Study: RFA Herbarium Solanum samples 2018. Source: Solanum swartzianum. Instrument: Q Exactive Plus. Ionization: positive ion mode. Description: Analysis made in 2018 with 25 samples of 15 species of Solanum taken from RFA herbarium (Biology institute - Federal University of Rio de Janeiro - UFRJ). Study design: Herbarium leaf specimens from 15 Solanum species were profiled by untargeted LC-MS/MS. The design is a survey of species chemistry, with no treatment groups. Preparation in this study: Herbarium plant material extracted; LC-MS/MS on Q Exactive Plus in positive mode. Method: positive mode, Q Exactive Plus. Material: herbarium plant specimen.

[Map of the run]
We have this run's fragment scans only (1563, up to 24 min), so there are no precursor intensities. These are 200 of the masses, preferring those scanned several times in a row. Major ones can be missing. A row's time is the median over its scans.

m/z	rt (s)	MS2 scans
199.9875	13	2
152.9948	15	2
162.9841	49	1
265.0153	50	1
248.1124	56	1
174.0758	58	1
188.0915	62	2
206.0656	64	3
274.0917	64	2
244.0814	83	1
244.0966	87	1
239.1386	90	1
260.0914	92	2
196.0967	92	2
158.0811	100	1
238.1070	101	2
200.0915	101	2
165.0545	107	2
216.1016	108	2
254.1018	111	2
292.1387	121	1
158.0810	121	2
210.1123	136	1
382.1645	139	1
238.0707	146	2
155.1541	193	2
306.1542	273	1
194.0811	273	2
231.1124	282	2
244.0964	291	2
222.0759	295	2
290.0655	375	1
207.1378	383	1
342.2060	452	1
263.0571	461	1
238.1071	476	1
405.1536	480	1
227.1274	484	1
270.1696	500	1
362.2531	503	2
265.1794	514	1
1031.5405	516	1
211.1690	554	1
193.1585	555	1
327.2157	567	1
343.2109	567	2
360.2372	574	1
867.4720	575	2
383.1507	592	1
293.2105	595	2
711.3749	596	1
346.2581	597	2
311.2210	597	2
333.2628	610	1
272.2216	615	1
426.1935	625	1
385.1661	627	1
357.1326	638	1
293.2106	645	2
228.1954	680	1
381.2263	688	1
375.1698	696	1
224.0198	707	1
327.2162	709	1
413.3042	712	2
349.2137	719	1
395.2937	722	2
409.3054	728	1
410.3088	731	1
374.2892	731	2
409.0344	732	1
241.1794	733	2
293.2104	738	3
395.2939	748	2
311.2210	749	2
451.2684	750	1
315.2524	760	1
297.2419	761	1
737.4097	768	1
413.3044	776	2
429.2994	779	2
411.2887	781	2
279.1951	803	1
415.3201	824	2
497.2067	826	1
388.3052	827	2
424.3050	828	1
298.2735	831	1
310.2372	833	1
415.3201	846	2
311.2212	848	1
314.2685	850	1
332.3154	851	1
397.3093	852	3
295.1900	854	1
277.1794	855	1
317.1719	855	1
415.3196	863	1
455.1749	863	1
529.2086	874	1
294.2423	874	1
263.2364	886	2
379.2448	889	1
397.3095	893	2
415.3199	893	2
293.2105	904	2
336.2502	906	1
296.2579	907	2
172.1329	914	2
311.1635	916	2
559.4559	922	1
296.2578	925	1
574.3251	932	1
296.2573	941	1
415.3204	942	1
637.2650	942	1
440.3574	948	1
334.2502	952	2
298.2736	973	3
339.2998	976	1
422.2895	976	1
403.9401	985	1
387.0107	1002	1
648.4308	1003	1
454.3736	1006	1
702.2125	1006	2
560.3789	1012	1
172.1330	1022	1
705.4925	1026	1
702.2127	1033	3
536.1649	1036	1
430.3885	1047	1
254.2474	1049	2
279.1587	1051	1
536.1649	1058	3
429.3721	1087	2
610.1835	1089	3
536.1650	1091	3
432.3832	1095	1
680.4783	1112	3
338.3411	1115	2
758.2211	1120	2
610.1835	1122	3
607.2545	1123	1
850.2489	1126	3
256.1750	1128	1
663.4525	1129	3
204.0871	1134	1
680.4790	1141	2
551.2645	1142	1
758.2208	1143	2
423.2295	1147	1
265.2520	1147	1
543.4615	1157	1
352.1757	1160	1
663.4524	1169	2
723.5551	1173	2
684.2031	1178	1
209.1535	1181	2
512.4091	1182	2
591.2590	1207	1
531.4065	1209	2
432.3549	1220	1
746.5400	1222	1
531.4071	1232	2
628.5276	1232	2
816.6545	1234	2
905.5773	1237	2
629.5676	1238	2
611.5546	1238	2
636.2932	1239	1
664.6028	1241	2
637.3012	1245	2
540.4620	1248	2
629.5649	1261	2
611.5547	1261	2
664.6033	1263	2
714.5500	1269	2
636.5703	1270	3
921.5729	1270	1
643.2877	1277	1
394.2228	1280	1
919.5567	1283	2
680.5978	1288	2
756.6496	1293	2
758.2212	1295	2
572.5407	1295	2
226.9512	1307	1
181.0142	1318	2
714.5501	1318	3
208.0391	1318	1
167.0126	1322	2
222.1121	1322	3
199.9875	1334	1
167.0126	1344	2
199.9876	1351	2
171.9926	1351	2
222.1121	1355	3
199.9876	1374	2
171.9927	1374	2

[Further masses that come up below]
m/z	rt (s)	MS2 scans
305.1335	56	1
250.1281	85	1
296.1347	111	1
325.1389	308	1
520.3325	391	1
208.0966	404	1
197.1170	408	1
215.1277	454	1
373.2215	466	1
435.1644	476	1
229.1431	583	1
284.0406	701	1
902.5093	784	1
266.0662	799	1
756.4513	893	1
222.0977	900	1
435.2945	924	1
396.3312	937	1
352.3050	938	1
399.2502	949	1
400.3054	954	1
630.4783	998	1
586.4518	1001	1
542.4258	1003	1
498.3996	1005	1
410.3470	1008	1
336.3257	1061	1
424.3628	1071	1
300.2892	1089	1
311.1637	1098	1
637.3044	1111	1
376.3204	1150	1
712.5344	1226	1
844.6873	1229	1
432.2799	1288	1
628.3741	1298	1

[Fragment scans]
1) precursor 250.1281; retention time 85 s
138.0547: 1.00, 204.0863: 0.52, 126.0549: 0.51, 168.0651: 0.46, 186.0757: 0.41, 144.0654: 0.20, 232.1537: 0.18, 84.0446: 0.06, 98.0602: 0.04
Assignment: [M+H]+ of C10H19NO6; best candidate, uncertain: CCOC1OC(CO)C(O)C(O)C1NC(C)=O. Likely class: Organooxygen compounds.
Fragment ions: m/z 204.0863 C8H14NO5+ (loss of C2H6O) | m/z 186.0757 C8H12NO4+ | m/z 168.0651 C8H10NO3+ | m/z 144.0654 C6H10NO3+ (loss of C4H10O3) | m/z 138.0547 C7H8NO2+ | m/z 126.0549 C6H8NO2+ | m/z 98.0602 C5H8NO+ (loss of C5H12O5) | m/z 84.0446 C4H6NO+ (loss of C6H14O5)
Ranked candidates for C10H19NO6 [M+H]+: CCOC1OC(CO)C(O)C(O)C1NC(C)=O (60%) | none of these (40%)

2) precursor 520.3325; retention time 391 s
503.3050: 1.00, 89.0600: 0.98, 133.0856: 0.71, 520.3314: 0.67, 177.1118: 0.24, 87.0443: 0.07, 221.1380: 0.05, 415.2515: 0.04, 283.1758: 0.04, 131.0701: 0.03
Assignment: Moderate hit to undecaethylene glycol, OCCOCCOCCOCCOCCOCCOCCOCCOCCOCCOCCO; C22H46O12 as [M+NH4]+. The formula is firmer than the structure. Belongs to Organooxygen compounds.
Fragment ions: m/z 520.3314 C22H50NO12+ (precursor) | m/z 503.3050 C22H47O12+ (loss of NH3) | m/z 221.1380 C10H21O5+ | m/z 177.1118 C8H17O4+ | m/z 133.0856 C6H13O3+ | m/z 131.0701 C6H11O3+ | m/z 89.0600 C4H9O2+ | m/z 87.0443 C4H7O2+

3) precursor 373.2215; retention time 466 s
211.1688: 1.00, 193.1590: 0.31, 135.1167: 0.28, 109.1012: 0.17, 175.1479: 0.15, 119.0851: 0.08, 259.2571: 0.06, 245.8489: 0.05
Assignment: Tentatively CC1=C(CCC(C)OC2OC(CO)C(O)C(O)C2O)C(C)(C)CC(=O)C1 or a related isomer (C19H32O7, [M+H]+). Likely class: Fatty Acyls.
Fragment ions: m/z 211.1688 C13H23O2+ (loss of C6H10O5) | m/z 193.1590 C13H21O+ (loss of C6H12O6) | m/z 175.1479 C13H19+ (loss of C6H14O7) | m/z 135.1167 C10H15+ | m/z 119.0851 C9H11+ | m/z 109.1012 C8H13+

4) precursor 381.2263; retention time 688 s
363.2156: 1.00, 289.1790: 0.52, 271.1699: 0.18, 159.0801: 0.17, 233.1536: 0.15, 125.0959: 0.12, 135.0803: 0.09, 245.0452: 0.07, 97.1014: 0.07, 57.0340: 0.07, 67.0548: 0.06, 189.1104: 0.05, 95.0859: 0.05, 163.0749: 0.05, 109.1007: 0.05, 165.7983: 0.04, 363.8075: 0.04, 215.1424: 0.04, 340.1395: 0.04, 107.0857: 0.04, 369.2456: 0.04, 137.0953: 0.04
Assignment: A weak lead: MG 18:5;O2, C21H32O6, [M+H]+.
Fragment ions: m/z 363.2156 C21H31O5+ (loss of H2O) | m/z 289.1790 C18H25O3+ (loss of C3H8O3) | m/z 271.1699 C18H23O2+ | m/z 233.1536 C15H21O2+ (loss of C6H12O4) | m/z 215.1424 C15H19O+ (loss of C6H14O5) | m/z 163.0749 C10H11O2+ | m/z 159.0801 C11H11O+ | m/z 135.0803 C9H11O+ | m/z 125.0959 C8H13O+ | m/z 109.1007 C8H13+ | m/z 97.1014 C7H13+ | m/z 95.0859 C7H11+ | m/z 67.0548 C5H7+ | m/z 57.0340 C3H5O+

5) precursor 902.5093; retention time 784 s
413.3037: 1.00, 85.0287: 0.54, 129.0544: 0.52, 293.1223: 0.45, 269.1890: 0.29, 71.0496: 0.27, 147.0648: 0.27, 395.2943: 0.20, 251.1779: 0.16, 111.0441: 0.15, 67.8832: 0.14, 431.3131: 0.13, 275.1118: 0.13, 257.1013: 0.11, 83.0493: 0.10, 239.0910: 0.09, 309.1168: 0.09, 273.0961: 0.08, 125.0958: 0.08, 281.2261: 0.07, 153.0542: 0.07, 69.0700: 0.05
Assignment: Tentatively CC1CCC2(OC1)OC1CC3C4CC=C5CC(OC6OC(CO)C(OC7OC(C)C(O)C(O)C7OC7OC(C)C(O)C(O)C7O)C(O)C6O)CCC5(C)C4CCC3(C)C1(O)C2C or a related isomer (C45H72O17, [M+NH4]+). Likely class: Steroids and steroid derivatives.
Fragment ions: m/z 413.3037 C27H41O3+ | m/z 395.2943 C27H39O2+ | m/z 309.1168 C12H21O9+ | m/z 293.1223 C12H21O8+ | m/z 281.2261 C21H29+ | m/z 275.1118 C12H19O7+ | m/z 273.0961 C12H17O7+ | m/z 269.1890 C19H25O+ | m/z 257.1013 C12H17O6+ | m/z 239.0910 C12H15O5+ | m/z 153.0542 C8H9O3+ | m/z 147.0648 C6H11O4+ | m/z 129.0544 C6H9O3+ | m/z 125.0958 C8H13O+ | m/z 111.0441 C6H7O2+ | m/z 85.0287 C4H5O2+ | m/z 83.0493 C5H7O+ | m/z 71.0496 C4H7O+ | m/z 69.0700 C5H9+

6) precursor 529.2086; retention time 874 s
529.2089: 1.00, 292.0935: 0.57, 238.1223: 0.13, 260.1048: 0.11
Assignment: [M+Na]+ of C32H30N2O4; best candidate, uncertain: Asperphenamate, O=C(NC(COC(=O)C(Cc1ccccc1)NC(=O)c1ccccc1)Cc1ccccc1)c1ccccc1. Likely class: Carboxylic acids and derivatives.
Fragment ions: m/z 529.2089 C32H30N2NaO4+ (precursor) | m/z 292.0935 C16H15NNaO3+ | m/z 260.1048 C16H15NNaO+ | m/z 238.1223 C16H16NO+
Ranked candidates for C32H30N2O4 [M+Na]+: Asperphenamate, O=C(NC(COC(=O)C(Cc1ccccc1)NC(=O)c1ccccc1)Cc1ccccc1)c1ccccc1 (67%) | Aurantiamide benzoate, O=C(NC(Cc1ccccc1)C(=O)NC(COC(=O)c1ccccc1)Cc1ccccc1)c1ccccc1 (4%) | none of these (29%)

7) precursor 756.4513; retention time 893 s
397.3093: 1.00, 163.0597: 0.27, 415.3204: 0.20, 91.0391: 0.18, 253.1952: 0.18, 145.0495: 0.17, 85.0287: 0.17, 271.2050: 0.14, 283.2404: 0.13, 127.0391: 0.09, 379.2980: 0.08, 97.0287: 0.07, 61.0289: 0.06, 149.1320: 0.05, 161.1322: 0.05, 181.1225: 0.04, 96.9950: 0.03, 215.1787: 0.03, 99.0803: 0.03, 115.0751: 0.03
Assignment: Tentatively Melongoside F, CC1CCC2(OC1)OC1CC3C4CC=C5CC(OC6OC(CO)C(O)C(O)C6OC6OC(CO)C(O)C(O)C6O)CCC5(C)C4CCC3(C)C1C2C or a related isomer (C39H62O13, [M+NH4]+). Likely class: Steroids and steroid derivatives.
Fragment ions: m/z 415.3204 C27H43O3+ | m/z 397.3093 C27H41O2+ | m/z 271.2050 C19H27O+ | m/z 253.1952 C19H25+ | m/z 163.0597 C6H11O5+ | m/z 161.1322 C12H17+ | m/z 149.1320 C11H17+ | m/z 145.0495 C6H9O4+ | m/z 127.0391 C6H7O3+ | m/z 97.0287 C5H5O2+ | m/z 91.0391 C3H7O3+ | m/z 85.0287 C4H5O2+ | m/z 61.0289 C2H5O2+
Ranked candidates for C39H62O13 [M+NH4]+: Funkioside C, CC1CCC2(OC1)OC1CC3C4CC=C5CC(OC6OC(CO)C(OC7OC(CO)C(O)C(O)C7O)C(O)C6O)CCC5(C)C4CCC3(C)C1C2C (6%) | Melongoside F, CC1CCC2(OC1)OC1CC3C4CC=C5CC(OC6OC(CO)C(O)C(O)C6OC6OC(CO)C(O)C(O)C6O)CCC5(C)C4CCC3(C)C1C2C (6%) | CC1CCC2(OC1)OC1CC3C4CC=C5CC(OC6OC(CO)C(O)C(OC7OC(CO)C(O)C(O)C7O)C6O)CCC5(C)C4CCC3(C)C1C2C (3%) | none of these (85%)

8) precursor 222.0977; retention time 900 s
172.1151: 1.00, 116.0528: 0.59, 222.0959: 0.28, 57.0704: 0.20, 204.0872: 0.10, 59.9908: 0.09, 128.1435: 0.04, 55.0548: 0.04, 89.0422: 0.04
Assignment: [M+H]+ of C9H19NOS2; best candidate, uncertain: hydroxy N,N-dibutylcarbamodithioate, CCCCN(CCCC)C(=S)SO.
Fragment ions: m/z 222.0959 C9H20NOS2+ (precursor) | m/z 204.0872 C9H18NS2+ (loss of H2O) | m/z 172.1151 C9H18NS+ (loss of H2OS) | m/z 128.1435 C8H18N+ (loss of CH2OS2) | m/z 116.0528 C5H10NS+ (loss of C4H10OS) | m/z 59.9908 CH2NS+ (loss of C8H18OS) | m/z 57.0704 C4H9+ (loss of C5H11NOS2)
Ranked candidates for C9H19NOS2 [M+H]+: hydroxy N,N-dibutylcarbamodithioate, CCCCN(CCCC)C(=S)SO (60%) | none of these (40%)

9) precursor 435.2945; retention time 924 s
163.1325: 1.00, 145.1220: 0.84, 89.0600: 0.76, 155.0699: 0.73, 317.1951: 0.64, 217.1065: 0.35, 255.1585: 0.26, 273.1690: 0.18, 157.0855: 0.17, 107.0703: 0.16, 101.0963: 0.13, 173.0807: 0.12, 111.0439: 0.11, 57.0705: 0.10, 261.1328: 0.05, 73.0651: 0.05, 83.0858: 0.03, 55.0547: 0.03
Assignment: [M+H]+ of Bis[2-(2-butoxyethoxy)ethyl] hexandioate (C22H42O8); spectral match. CCCCOCCOCCOC(=O)CCCCC(=O)OCCOCCOCCCC.
Fragment ions: m/z 317.1951 C16H29O6+ (piece *CCOC(=O)CCCCC(=O)OCCOCCOCCCC) | m/z 273.1690 C14H25O5+ (piece *C(=O)CCCCC(=O)OCCOCCOCCCC) | m/z 261.1328 C12H21O6+ (loss of C10H22O2) | m/z 217.1065 C10H17O5+ | m/z 173.0807 C8H13O4+ | m/z 163.1325 C8H19O3+ (piece *OCCOCCOCCCC) | m/z 157.0855 C8H13O3+ | m/z 155.0699 C8H11O3+ | m/z 145.1220 C8H17O2+ (piece *CCOCCOCCCC) | m/z 111.0439 C6H7O2+ | m/z 107.0703 C4H11O3+ | m/z 101.0963 C6H13O+ (piece *CCOCCCC) | m/z 89.0600 C4H9O2+ | m/z 73.0651 C4H9O+ (piece *OCCCC) | m/z 57.0705 C4H9+ (piece *CCCC) | m/z 55.0547 C4H7+

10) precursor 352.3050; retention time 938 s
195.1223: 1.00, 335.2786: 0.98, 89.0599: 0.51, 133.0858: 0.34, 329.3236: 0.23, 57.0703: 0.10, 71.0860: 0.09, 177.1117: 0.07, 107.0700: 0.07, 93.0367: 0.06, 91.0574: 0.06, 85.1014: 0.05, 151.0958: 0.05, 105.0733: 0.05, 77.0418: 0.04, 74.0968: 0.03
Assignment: Tentatively 2-[2-[2-(2-decoxyethoxy)ethoxy]ethoxy]ethanol, CCCCCCCCCCOCCOCCOCCOCCO or a related isomer (C18H38O5, [M+NH4]+). Likely class: Organooxygen compounds.
Fragment ions: m/z 335.2786 C18H39O5+ (loss of NH3) | m/z 195.1223 C8H19O5+ (loss of C10H23N) | m/z 151.0958 C6H15O4+ | m/z 107.0700 C4H11O3+ | m/z 85.1014 C6H13+ | m/z 71.0860 C5H11+ | m/z 57.0703 C4H9+

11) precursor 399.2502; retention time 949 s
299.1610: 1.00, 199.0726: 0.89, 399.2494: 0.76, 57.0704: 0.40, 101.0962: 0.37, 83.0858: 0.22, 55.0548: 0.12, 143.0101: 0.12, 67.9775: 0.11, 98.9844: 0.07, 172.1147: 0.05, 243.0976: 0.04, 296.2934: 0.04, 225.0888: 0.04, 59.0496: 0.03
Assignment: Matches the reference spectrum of Tri(butoxyethyl)phosphate. Formula C18H39O7P, ion [M+H]+, structure CCCCOCCOP(=O)(OCCOCCCC)OCCOCCCC. Compound class: Organic acids and derivatives > Organic phosphoric acids and derivatives.
Fragment ions: m/z 399.2494 C18H40O7P+ (precursor) | m/z 299.1610 C12H28O6P+ (loss of C6H12O) | m/z 225.0888 C8H18O5P+ (loss of C10H22O2) | m/z 199.0726 C6H16O5P+ | m/z 143.0101 C2H8O5P+ | m/z 101.0962 C6H13O+ | m/z 98.9844 H4O4P+ | m/z 83.0858 C6H11+ | m/z 59.0496 C3H7O+ | m/z 57.0704 C4H9+ | m/z 55.0548 C4H7+

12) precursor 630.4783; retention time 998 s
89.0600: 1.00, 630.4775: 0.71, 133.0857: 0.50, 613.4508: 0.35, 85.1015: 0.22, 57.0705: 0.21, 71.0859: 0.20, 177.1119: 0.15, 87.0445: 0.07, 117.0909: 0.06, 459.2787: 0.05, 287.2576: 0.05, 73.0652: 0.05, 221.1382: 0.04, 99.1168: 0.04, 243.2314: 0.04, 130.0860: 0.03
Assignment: Tentatively CCCCCCCCCCCOCCOCCOCCOCCOCCOCCOCCOCCOCCOCCO or a related isomer (C31H64O11, [M+NH4]+). Likely class: Organooxygen compounds.
Fragment ions: m/z 630.4775 C31H68NO11+ (precursor) | m/z 613.4508 C31H65O11+ (loss of NH3) | m/z 459.2787 C20H43O11+ (loss of C11H25N) | m/z 287.2576 C17H35O3+ | m/z 221.1382 C10H21O5+ | m/z 177.1119 C8H17O4+ | m/z 133.0857 C6H13O3+ | m/z 117.0909 C6H13O2+ | m/z 89.0600 C4H9O2+ | m/z 87.0445 C4H7O2+ | m/z 85.1015 C6H13+ | m/z 73.0652 C4H9O+ | m/z 71.0859 C5H11+ | m/z 57.0705 C4H9+

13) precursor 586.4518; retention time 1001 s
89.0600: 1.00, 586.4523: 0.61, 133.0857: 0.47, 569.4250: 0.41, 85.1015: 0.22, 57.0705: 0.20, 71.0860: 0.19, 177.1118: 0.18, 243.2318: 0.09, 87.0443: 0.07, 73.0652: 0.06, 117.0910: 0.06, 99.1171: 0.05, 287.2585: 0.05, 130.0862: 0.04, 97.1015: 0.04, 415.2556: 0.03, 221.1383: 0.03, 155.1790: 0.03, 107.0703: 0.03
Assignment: Tentatively CCCCCCCCCCCOCCOCCOCCOCCOCCOCCOCCOCCOCCO or a related isomer (C29H60O10, [M+NH4]+). Likely class: Organooxygen compounds.
Fragment ions: m/z 586.4523 C29H64NO10+ (precursor) | m/z 569.4250 C29H61O10+ (loss of NH3) | m/z 287.2585 C17H35O3+ | m/z 243.2318 C15H31O2+ | m/z 177.1118 C8H17O4+ | m/z 133.0857 C6H13O3+ | m/z 117.0910 C6H13O2+ | m/z 99.1171 C7H15+ | m/z 89.0600 C4H9O2+ | m/z 87.0443 C4H7O2+ | m/z 85.1015 C6H13+ | m/z 73.0652 C4H9O+ | m/z 71.0860 C5H11+ | m/z 57.0705 C4H9+

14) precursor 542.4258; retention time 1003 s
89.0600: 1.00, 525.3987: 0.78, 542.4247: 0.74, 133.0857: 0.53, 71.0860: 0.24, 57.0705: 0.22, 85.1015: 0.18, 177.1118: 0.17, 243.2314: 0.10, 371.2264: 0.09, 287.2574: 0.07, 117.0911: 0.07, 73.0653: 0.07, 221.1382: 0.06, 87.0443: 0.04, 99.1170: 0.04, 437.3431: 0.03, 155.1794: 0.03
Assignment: Tentatively CCCCCCCCCCCOCCOCCOCCOCCOCCOCCOCCOCCO or a related isomer (C27H56O9, [M+NH4]+). Likely class: Organooxygen compounds.
Fragment ions: m/z 542.4247 C27H60NO9+ (precursor) | m/z 525.3987 C27H57O9+ (loss of NH3) | m/z 371.2264 C16H35O9+ (loss of C11H25N) | m/z 287.2574 C17H35O3+ | m/z 243.2314 C15H31O2+ | m/z 221.1382 C10H21O5+ | m/z 177.1118 C8H17O4+ | m/z 133.0857 C6H13O3+ | m/z 117.0911 C6H13O2+ | m/z 89.0600 C4H9O2+ | m/z 87.0443 C4H7O2+ | m/z 85.1015 C6H13+ | m/z 73.0653 C4H9O+ | m/z 71.0860 C5H11+ | m/z 57.0705 C4H9+

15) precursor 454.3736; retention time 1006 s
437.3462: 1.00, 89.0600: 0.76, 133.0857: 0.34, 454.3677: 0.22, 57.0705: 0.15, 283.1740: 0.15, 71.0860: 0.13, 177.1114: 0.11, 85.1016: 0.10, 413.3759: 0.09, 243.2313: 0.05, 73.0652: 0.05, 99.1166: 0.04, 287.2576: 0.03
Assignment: Tentatively CCCCCCCCCCCOCCOCCOCCOCCOCCOCCO or a related isomer (C23H48O7, [M+NH4]+). Likely class: Organooxygen compounds.
Fragment ions: m/z 437.3462 C23H49O7+ (loss of NH3) | m/z 283.1740 C12H27O7+ (loss of C11H25N) | m/z 243.2313 C15H31O2+ | m/z 177.1114 C8H17O4+ | m/z 133.0857 C6H13O3+ | m/z 89.0600 C4H9O2+ | m/z 85.1016 C6H13+ | m/z 73.0652 C4H9O+ | m/z 71.0860 C5H11+ | m/z 57.0705 C4H9+

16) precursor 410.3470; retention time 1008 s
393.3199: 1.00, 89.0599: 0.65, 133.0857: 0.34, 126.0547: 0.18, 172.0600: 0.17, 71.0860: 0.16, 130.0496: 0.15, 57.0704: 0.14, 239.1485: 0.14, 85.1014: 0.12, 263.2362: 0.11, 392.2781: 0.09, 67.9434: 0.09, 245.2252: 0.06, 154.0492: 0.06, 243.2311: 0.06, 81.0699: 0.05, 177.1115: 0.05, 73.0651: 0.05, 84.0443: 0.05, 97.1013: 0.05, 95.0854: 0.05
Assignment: Tentatively 2-[2-[2-[2-(2-undecoxyethoxy)ethoxy]ethoxy]ethoxy]ethanol, CCCCCCCCCCCOCCOCCOCCOCCOCCO or a related isomer (C21H44O6, [M+NH4]+). Likely class: Organooxygen compounds.
Fragment ions: m/z 393.3199 C21H45O6+ (loss of NH3) | m/z 263.2362 C18H31O+ | m/z 239.1485 C10H23O6+ (loss of C11H25N) | m/z 97.1013 C7H13+ | m/z 95.0854 C7H11+ | m/z 85.1014 C6H13+ | m/z 81.0699 C6H9+ | m/z 73.0651 C4H9O+ | m/z 71.0860 C5H11+ | m/z 57.0704 C4H9+

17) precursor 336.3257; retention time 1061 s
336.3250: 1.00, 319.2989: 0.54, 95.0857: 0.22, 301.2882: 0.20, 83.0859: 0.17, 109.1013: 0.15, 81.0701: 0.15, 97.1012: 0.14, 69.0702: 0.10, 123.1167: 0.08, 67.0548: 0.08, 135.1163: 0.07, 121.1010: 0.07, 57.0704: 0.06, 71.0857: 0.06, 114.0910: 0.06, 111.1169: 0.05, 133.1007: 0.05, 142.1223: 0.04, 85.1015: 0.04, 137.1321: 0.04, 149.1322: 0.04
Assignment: A weak lead: FA 22:2 amide, C22H41NO, [M+H]+.
Fragment ions: m/z 336.3250 C22H42NO+ (precursor) | m/z 319.2989 C22H39O+ (loss of NH3) | m/z 301.2882 C22H37+ (loss of H2O + NH3) | m/z 149.1322 C11H17+ (loss of C11H25NO) | m/z 142.1223 C8H16NO+ (loss of C14H26) | m/z 137.1321 C10H17+ (loss of C12H25NO) | m/z 135.1163 C10H15+ | m/z 133.1007 C10H13+ | m/z 123.1167 C9H15+ | m/z 121.1010 C9H13+ | m/z 114.0910 C6H12NO+ | m/z 111.1169 C8H15+ | m/z 109.1013 C8H13+ | m/z 97.1012 C7H13+ | m/z 95.0857 C7H11+ | m/z 85.1015 C6H13+ | m/z 83.0859 C6H11+ | m/z 81.0701 C6H9+ | m/z 71.0857 C5H11+ | m/z 69.0702 C5H9+ | m/z 67.0548 C5H7+ | m/z 57.0704 C4H9+

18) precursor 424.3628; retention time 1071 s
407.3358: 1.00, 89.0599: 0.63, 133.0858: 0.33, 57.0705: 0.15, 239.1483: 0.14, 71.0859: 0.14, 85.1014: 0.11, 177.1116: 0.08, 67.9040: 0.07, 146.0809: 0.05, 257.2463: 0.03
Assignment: Likely Laureth-5, CCCCCCCCCCCCOCCOCCOCCOCCOCCO or a close isomer (C22H46O6, [M+NH4]+). Likely class: Organooxygen compounds.
Fragment ions: m/z 407.3358 C22H47O6+ (loss of NH3) | m/z 239.1483 C10H23O6+ (loss of C12H27N) | m/z 85.1014 C6H13+ | m/z 71.0859 C5H11+ | m/z 57.0705 C4H9+

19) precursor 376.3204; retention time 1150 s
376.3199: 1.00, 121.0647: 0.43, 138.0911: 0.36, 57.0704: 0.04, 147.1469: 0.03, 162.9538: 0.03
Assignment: Likely N-[2-(4-hydroxyphenyl)ethyl]hexadecanamide, CCCCCCCCCCCCCCCC(=O)NCCc1ccc(O)cc1 or a close isomer (C24H41NO2, [M+H]+). Likely class: Phenols.
Fragment ions: m/z 376.3199 C24H42NO2+ (precursor) | m/z 138.0911 C8H12NO+ | m/z 121.0647 C8H9O+ | m/z 57.0704 C4H9+
Ranked candidates for C24H41NO2 [M+H]+: N-[2-(4-hydroxyphenyl)ethyl]hexadecanamide, CCCCCCCCCCCCCCCC(=O)NCCc1ccc(O)cc1 (48%) | none of these (52%)

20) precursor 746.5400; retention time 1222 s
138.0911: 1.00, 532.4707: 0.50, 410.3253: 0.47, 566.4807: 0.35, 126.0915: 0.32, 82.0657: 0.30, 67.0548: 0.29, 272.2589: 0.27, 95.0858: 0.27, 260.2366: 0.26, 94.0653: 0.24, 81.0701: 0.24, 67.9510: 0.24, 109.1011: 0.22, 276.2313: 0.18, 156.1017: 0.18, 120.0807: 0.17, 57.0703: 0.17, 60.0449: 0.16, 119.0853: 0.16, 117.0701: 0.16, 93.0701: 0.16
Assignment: A weak lead: HexCer 34:2;O5, C40H75NO11, [M+H]+.
Fragment ions: m/z 532.4707 C34H62NO3+ | m/z 410.3253 C24H44NO4+ | m/z 276.2313 C18H30NO+ | m/z 272.2589 C16H34NO2+ | m/z 260.2366 C18H30N+ | m/z 156.1017 C8H14NO2+ | m/z 138.0911 C8H12NO+ | m/z 126.0915 C7H12NO+ | m/z 120.0807 C8H10N+ | m/z 119.0853 C9H11+ | m/z 117.0701 C9H9+ | m/z 109.1011 C8H13+ | m/z 95.0858 C7H11+ | m/z 94.0653 C6H8N+ | m/z 93.0701 C7H9+ | m/z 82.0657 C5H8N+ | m/z 81.0701 C6H9+ | m/z 67.0548 C5H7+ | m/z 60.0449 C2H6NO+ | m/z 57.0703 C4H9+

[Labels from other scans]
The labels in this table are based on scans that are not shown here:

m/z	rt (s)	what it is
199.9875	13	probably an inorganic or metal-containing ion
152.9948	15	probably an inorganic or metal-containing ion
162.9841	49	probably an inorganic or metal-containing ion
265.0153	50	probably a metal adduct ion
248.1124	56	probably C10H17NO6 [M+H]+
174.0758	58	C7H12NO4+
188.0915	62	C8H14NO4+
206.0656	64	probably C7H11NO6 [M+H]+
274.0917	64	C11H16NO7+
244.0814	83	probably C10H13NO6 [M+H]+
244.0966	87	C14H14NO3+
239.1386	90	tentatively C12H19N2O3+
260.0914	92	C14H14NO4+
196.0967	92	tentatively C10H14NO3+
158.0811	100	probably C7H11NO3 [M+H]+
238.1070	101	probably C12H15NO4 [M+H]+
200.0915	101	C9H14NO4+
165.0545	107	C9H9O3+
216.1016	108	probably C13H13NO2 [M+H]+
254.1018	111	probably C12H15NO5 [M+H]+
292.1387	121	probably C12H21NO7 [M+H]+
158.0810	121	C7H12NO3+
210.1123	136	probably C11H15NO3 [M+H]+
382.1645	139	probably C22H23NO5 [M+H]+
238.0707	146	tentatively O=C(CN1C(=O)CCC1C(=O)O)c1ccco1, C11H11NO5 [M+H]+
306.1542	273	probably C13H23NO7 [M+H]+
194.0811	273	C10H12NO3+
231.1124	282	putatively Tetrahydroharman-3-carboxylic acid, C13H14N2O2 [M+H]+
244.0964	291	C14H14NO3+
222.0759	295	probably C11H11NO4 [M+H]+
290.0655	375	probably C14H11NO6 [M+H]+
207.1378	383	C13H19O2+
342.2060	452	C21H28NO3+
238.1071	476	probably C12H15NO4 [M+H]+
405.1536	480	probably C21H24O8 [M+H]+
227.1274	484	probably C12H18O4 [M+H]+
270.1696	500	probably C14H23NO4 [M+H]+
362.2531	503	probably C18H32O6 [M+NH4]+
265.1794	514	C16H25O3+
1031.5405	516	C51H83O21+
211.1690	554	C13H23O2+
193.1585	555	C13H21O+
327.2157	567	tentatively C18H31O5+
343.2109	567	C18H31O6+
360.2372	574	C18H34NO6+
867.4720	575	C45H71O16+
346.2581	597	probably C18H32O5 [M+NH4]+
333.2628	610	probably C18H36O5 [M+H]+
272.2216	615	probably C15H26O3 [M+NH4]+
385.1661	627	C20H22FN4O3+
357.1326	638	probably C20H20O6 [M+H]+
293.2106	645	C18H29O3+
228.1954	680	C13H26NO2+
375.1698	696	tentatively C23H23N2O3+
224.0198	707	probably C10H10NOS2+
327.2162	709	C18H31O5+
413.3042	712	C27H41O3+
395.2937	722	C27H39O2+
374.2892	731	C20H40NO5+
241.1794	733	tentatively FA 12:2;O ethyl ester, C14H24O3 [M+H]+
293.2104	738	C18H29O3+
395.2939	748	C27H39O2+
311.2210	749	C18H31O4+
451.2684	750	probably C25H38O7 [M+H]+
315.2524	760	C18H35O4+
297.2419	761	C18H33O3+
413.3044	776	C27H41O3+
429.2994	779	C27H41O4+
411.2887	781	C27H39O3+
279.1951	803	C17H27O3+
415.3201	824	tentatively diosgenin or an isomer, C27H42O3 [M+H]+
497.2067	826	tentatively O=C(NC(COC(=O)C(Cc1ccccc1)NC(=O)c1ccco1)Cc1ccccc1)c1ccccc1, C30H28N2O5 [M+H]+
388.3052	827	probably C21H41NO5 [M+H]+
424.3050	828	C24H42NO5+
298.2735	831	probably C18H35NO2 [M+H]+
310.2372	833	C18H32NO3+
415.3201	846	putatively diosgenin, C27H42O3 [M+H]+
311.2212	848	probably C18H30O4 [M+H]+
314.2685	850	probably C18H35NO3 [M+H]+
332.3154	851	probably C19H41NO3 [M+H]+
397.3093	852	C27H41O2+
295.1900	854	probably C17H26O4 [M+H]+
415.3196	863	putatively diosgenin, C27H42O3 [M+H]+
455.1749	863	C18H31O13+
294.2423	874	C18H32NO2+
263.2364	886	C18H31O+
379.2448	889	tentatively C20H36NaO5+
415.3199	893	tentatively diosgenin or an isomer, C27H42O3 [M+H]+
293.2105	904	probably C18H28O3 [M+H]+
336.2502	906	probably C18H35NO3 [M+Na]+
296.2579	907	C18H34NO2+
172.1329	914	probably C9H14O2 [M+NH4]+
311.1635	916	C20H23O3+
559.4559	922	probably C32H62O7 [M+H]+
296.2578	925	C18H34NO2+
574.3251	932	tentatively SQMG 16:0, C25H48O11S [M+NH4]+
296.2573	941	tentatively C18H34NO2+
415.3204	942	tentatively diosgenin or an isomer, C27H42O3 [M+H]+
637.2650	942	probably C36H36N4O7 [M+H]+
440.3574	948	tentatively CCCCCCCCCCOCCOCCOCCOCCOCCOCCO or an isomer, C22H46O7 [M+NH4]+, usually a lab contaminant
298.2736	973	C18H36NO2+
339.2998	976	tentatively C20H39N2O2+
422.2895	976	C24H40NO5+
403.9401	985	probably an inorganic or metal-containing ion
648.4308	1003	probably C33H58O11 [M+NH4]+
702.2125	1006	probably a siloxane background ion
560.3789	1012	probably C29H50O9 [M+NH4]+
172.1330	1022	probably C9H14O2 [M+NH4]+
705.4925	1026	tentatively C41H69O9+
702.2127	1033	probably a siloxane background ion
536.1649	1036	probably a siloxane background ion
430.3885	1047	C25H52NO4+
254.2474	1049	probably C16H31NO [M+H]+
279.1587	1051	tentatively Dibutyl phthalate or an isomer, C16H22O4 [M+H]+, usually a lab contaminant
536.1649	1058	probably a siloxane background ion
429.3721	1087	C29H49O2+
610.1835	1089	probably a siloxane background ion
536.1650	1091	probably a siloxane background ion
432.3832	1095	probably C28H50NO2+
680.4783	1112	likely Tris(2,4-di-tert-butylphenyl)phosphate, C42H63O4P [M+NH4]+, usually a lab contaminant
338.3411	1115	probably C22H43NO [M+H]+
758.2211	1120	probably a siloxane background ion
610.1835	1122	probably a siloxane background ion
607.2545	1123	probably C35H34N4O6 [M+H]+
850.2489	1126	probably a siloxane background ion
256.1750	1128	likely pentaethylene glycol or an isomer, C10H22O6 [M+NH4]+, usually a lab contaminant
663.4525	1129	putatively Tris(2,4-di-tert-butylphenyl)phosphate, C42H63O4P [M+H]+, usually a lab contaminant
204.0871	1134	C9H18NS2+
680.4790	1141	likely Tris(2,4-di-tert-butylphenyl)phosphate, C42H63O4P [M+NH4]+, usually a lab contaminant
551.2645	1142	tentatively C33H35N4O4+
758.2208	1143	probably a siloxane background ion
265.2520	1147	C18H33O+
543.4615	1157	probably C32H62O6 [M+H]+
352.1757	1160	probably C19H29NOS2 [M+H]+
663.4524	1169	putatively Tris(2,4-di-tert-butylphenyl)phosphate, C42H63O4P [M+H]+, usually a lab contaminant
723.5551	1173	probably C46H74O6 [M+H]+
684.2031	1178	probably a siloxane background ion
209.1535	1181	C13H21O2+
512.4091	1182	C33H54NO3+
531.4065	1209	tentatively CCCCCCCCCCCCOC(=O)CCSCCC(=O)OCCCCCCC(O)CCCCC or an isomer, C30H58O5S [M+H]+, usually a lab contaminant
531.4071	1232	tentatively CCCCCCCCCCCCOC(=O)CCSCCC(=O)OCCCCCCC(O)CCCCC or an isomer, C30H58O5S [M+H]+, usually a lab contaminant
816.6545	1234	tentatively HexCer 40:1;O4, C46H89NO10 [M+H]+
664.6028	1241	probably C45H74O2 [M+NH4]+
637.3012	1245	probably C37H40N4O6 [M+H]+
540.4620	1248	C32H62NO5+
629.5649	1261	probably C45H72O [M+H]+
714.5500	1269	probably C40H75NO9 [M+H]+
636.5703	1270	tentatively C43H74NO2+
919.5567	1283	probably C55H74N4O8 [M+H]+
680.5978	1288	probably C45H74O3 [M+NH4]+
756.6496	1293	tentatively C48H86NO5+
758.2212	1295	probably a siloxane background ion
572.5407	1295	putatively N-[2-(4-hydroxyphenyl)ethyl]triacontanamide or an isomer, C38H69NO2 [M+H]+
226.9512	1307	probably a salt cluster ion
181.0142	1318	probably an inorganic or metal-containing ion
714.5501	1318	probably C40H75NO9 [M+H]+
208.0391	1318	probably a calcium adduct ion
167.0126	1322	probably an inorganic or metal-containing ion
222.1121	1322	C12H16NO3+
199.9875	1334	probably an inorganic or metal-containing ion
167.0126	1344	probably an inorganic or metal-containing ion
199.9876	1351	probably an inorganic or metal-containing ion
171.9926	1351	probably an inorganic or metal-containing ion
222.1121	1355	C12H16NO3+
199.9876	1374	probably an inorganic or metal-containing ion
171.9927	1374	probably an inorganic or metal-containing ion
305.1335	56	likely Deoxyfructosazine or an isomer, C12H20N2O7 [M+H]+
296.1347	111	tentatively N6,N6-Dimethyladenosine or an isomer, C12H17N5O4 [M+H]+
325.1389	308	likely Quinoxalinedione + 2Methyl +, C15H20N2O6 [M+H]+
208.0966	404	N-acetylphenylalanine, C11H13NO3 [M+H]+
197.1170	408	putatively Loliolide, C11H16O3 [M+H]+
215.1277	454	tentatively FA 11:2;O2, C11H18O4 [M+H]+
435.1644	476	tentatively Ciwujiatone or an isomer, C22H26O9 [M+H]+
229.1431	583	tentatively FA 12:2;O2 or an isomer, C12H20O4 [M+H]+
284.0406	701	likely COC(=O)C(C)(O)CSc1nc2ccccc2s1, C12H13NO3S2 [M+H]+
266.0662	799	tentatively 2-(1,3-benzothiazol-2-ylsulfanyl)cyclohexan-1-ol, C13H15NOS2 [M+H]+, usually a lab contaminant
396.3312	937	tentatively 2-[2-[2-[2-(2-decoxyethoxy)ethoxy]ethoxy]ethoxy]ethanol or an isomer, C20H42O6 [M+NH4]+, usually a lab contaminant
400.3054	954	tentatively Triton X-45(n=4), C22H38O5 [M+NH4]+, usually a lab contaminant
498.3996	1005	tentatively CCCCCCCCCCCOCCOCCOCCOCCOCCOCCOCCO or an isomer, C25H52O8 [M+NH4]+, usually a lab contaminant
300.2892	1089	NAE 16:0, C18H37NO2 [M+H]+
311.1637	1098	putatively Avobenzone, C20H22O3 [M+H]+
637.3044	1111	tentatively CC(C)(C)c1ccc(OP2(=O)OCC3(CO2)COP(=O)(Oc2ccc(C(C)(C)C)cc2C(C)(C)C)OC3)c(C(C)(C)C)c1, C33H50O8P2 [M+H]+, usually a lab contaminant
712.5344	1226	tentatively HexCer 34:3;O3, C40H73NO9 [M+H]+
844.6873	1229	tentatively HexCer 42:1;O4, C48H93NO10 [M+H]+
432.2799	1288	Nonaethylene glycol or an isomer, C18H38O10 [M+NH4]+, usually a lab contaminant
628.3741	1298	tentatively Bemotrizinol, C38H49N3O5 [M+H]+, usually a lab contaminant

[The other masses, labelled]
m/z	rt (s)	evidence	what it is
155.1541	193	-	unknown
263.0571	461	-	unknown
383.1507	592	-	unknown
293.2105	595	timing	probably [M+H-2H2O]+ of the molecule that gives 346.2581 (C18H32O5)
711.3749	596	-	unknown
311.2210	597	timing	probably [M+H-H2O]+ of the molecule that gives 346.2581 (C18H32O5)
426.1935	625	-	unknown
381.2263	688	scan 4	tentatively MG 18:5;O2, C21H32O6 [M+H]+
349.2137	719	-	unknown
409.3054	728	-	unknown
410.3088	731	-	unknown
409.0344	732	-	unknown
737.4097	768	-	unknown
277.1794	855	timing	probably [M+H-H2O]+ of the molecule that gives 295.1900 (C17H26O4)
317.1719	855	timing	probably [M+Na]+ of the molecule that gives 295.1900 (C17H26O4)
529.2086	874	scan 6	tentatively Asperphenamate, C32H30N2O4 [M+Na]+
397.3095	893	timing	probably [M+H-H2O]+ of the molecule that gives 415.3199 (tentatively diosgenin or an isomer)
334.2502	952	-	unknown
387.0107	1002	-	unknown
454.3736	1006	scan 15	tentatively CCCCCCCCCCCOCCOCCOCCOCCOCCOCCO or an isomer, C23H48O7 [M+NH4]+, usually a lab contaminant
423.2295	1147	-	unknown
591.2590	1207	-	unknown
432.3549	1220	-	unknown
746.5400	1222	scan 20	tentatively HexCer 34:2;O5, C40H75NO11 [M+H]+
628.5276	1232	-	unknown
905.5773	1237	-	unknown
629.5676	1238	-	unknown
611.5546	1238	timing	probably [M+H-2H2O]+ of the molecule that gives 664.6028 (C45H74O2)
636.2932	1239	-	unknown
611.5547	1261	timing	probably [M+H-H2O]+ of the molecule that gives 629.5649 (C45H72O)
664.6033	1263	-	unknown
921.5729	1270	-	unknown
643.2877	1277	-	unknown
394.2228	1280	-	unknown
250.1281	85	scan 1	tentatively CCOC1OC(CO)C(O)C(O)C1NC(C)=O, C10H19NO6 [M+H]+
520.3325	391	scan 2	tentatively undecaethylene glycol or an isomer, C22H46O12 [M+NH4]+, usually a lab contaminant
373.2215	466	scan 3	tentatively CC1=C(CCC(C)OC2OC(CO)C(O)C(O)C2O)C(C)(C)CC(=O)C1 or an isomer, C19H32O7 [M+H]+
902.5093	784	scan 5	tentatively CC1CCC2(OC1)OC1CC3C4CC=C5CC(OC6OC(CO)C(OC7OC(C)C(O)C(O)C7OC7OC(C)C(O)C(O)C7O)C(O)C6O)CCC5(C)C4CCC3(C)C1(O)C2C or an isomer, C45H72O17 [M+NH4]+
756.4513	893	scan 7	tentatively Melongoside F or an isomer, C39H62O13 [M+NH4]+
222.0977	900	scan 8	tentatively hydroxy N,N-dibutylcarbamodithioate, C9H19NOS2 [M+H]+, usually a lab contaminant
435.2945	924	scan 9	putatively Bis[2-(2-butoxyethoxy)ethyl] hexandioate, C22H42O8 [M+H]+, usually a lab contaminant
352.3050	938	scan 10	tentatively 2-[2-[2-(2-decoxyethoxy)ethoxy]ethoxy]ethanol or an isomer, C18H38O5 [M+NH4]+, usually a lab contaminant
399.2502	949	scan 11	putatively Tri(butoxyethyl)phosphate, C18H39O7P [M+H]+, usually a lab contaminant
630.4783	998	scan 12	tentatively CCCCCCCCCCCOCCOCCOCCOCCOCCOCCOCCOCCOCCOCCO or an isomer, C31H64O11 [M+NH4]+, usually a lab contaminant
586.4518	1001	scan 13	tentatively CCCCCCCCCCCOCCOCCOCCOCCOCCOCCOCCOCCOCCO or an isomer, C29H60O10 [M+NH4]+, usually a lab contaminant
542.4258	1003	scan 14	tentatively CCCCCCCCCCCOCCOCCOCCOCCOCCOCCOCCOCCO or an isomer, C27H56O9 [M+NH4]+, usually a lab contaminant
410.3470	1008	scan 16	tentatively 2-[2-[2-[2-(2-undecoxyethoxy)ethoxy]ethoxy]ethoxy]ethanol or an isomer, C21H44O6 [M+NH4]+, usually a lab contaminant
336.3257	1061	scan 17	tentatively FA 22:2 amide, C22H41NO [M+H]+, usually a lab contaminant
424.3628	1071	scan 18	likely Laureth-5 or an isomer, C22H46O6 [M+NH4]+, usually a lab contaminant
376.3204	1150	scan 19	likely N-[2-(4-hydroxyphenyl)ethyl]hexadecanamide or an isomer, C24H41NO2 [M+H]+

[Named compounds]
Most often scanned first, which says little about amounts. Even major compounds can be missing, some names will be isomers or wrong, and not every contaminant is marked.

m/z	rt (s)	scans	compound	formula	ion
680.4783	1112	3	likely Tris(2,4-di-tert-butylphenyl)phosphate, usually a lab contaminant	C42H63O4P	[M+NH4]+
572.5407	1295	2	putatively N-[2-(4-hydroxyphenyl)ethyl]triacontanamide or an isomer	C38H69NO2	[M+H]+
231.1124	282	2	putatively Tetrahydroharman-3-carboxylic acid	C13H14N2O2	[M+H]+
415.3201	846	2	putatively diosgenin	C27H42O3	[M+H]+
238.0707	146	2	tentatively O=C(CN1C(=O)CCC1C(=O)O)c1ccco1	C11H11NO5	[M+H]+
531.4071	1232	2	tentatively CCCCCCCCCCCCOC(=O)CCSCCC(=O)OCCCCCCC(O)CCCCC or an isomer, usually a lab contaminant	C30H58O5S	[M+H]+
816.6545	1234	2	tentatively HexCer 40:1;O4	C46H89NO10	[M+H]+
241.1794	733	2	tentatively FA 12:2;O ethyl ester	C14H24O3	[M+H]+
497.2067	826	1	tentatively O=C(NC(COC(=O)C(Cc1ccccc1)NC(=O)c1ccco1)Cc1ccccc1)c1ccccc1	C30H28N2O5	[M+H]+
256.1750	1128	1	likely pentaethylene glycol or an isomer, usually a lab contaminant	C10H22O6	[M+NH4]+
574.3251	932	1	tentatively SQMG 16:0	C25H48O11S	[M+NH4]+
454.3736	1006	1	tentatively CCCCCCCCCCCOCCOCCOCCOCCOCCOCCO or an isomer, usually a lab contaminant	C23H48O7	[M+NH4]+
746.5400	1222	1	tentatively HexCer 34:2;O5	C40H75NO11	[M+H]+
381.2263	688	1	tentatively MG 18:5;O2	C21H32O6	[M+H]+
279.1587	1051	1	tentatively Dibutyl phthalate or an isomer, usually a lab contaminant	C16H22O4	[M+H]+
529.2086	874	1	tentatively Asperphenamate	C32H30N2O4	[M+Na]+
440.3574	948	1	tentatively CCCCCCCCCCOCCOCCOCCOCCOCCOCCO or an isomer, usually a lab contaminant	C22H46O7	[M+NH4]+
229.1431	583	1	tentatively FA 12:2;O2 or an isomer	C12H20O4	[M+H]+
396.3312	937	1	tentatively 2-[2-[2-[2-(2-decoxyethoxy)ethoxy]ethoxy]ethoxy]ethanol or an isomer, usually a lab contaminant	C20H42O6	[M+NH4]+
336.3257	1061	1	tentatively FA 22:2 amide, usually a lab contaminant	C22H41NO	[M+H]+
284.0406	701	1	likely COC(=O)C(C)(O)CSc1nc2ccccc2s1	C12H13NO3S2	[M+H]+
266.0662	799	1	tentatively 2-(1,3-benzothiazol-2-ylsulfanyl)cyclohexan-1-ol, usually a lab contaminant	C13H15NOS2	[M+H]+
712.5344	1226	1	tentatively HexCer 34:3;O3	C40H73NO9	[M+H]+
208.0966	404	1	N-acetylphenylalanine	C11H13NO3	[M+H]+
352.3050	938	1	tentatively 2-[2-[2-(2-decoxyethoxy)ethoxy]ethoxy]ethanol or an isomer, usually a lab contaminant	C18H38O5	[M+NH4]+
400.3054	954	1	tentatively Triton X-45(n=4), usually a lab contaminant	C22H38O5	[M+NH4]+
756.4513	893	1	tentatively Melongoside F or an isomer	C39H62O13	[M+NH4]+
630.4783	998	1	tentatively CCCCCCCCCCCOCCOCCOCCOCCOCCOCCOCCOCCOCCOCCO or an isomer, usually a lab contaminant	C31H64O11	[M+NH4]+
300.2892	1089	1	NAE 16:0	C18H37NO2	[M+H]+
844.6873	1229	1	tentatively HexCer 42:1;O4	C48H93NO10	[M+H]+
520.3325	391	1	tentatively undecaethylene glycol or an isomer, usually a lab contaminant	C22H46O12	[M+NH4]+
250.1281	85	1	tentatively CCOC1OC(CO)C(O)C(O)C1NC(C)=O	C10H19NO6	[M+H]+
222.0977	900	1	tentatively hydroxy N,N-dibutylcarbamodithioate, usually a lab contaminant	C9H19NOS2	[M+H]+
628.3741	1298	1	tentatively Bemotrizinol, usually a lab contaminant	C38H49N3O5	[M+H]+
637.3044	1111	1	tentatively CC(C)(C)c1ccc(OP2(=O)OCC3(CO2)COP(=O)(Oc2ccc(C(C)(C)C)cc2C(C)(C)C)OC3)c(C(C)(C)C)c1, usually a lab contaminant	C33H50O8P2	[M+H]+
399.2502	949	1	putatively Tri(butoxyethyl)phosphate, usually a lab contaminant	C18H39O7P	[M+H]+
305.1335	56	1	likely Deoxyfructosazine or an isomer	C12H20N2O7	[M+H]+
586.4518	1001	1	tentatively CCCCCCCCCCCOCCOCCOCCOCCOCCOCCOCCOCCOCCO or an isomer, usually a lab contaminant	C29H60O10	[M+NH4]+
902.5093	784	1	tentatively CC1CCC2(OC1)OC1CC3C4CC=C5CC(OC6OC(CO)C(OC7OC(C)C(O)C(O)C7OC7OC(C)C(O)C(O)C7O)C(O)C6O)CCC5(C)C4CCC3(C)C1(O)C2C or an isomer	C45H72O17	[M+NH4]+
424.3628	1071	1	likely Laureth-5 or an isomer, usually a lab contaminant	C22H46O6	[M+NH4]+
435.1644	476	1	tentatively Ciwujiatone or an isomer	C22H26O9	[M+H]+
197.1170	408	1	putatively Loliolide	C11H16O3	[M+H]+
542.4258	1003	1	tentatively CCCCCCCCCCCOCCOCCOCCOCCOCCOCCOCCOCCO or an isomer, usually a lab contaminant	C27H56O9	[M+NH4]+
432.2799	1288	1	Nonaethylene glycol or an isomer, usually a lab contaminant	C18H38O10	[M+NH4]+
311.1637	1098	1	putatively Avobenzone	C20H22O3	[M+H]+
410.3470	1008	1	tentatively 2-[2-[2-[2-(2-undecoxyethoxy)ethoxy]ethoxy]ethoxy]ethanol or an isomer, usually a lab contaminant	C21H44O6	[M+NH4]+
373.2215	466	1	tentatively CC1=C(CCC(C)OC2OC(CO)C(O)C(O)C2O)C(C)(C)CC(=O)C1 or an isomer	C19H32O7	[M+H]+
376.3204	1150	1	likely N-[2-(4-hydroxyphenyl)ethyl]hexadecanamide or an isomer	C24H41NO2	[M+H]+
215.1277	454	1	tentatively FA 11:2;O2	C11H18O4	[M+H]+
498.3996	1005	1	tentatively CCCCCCCCCCCOCCOCCOCCOCCOCCOCCOCCO or an isomer, usually a lab contaminant	C25H52O8	[M+NH4]+
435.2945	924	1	putatively Bis[2-(2-butoxyethoxy)ethyl] hexandioate, usually a lab contaminant	C22H42O8	[M+H]+
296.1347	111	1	tentatively N6,N6-Dimethyladenosine or an isomer	C12H17N5O4	[M+H]+
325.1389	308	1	likely Quinoxalinedione + 2Methyl +	C15H20N2O6	[M+H]+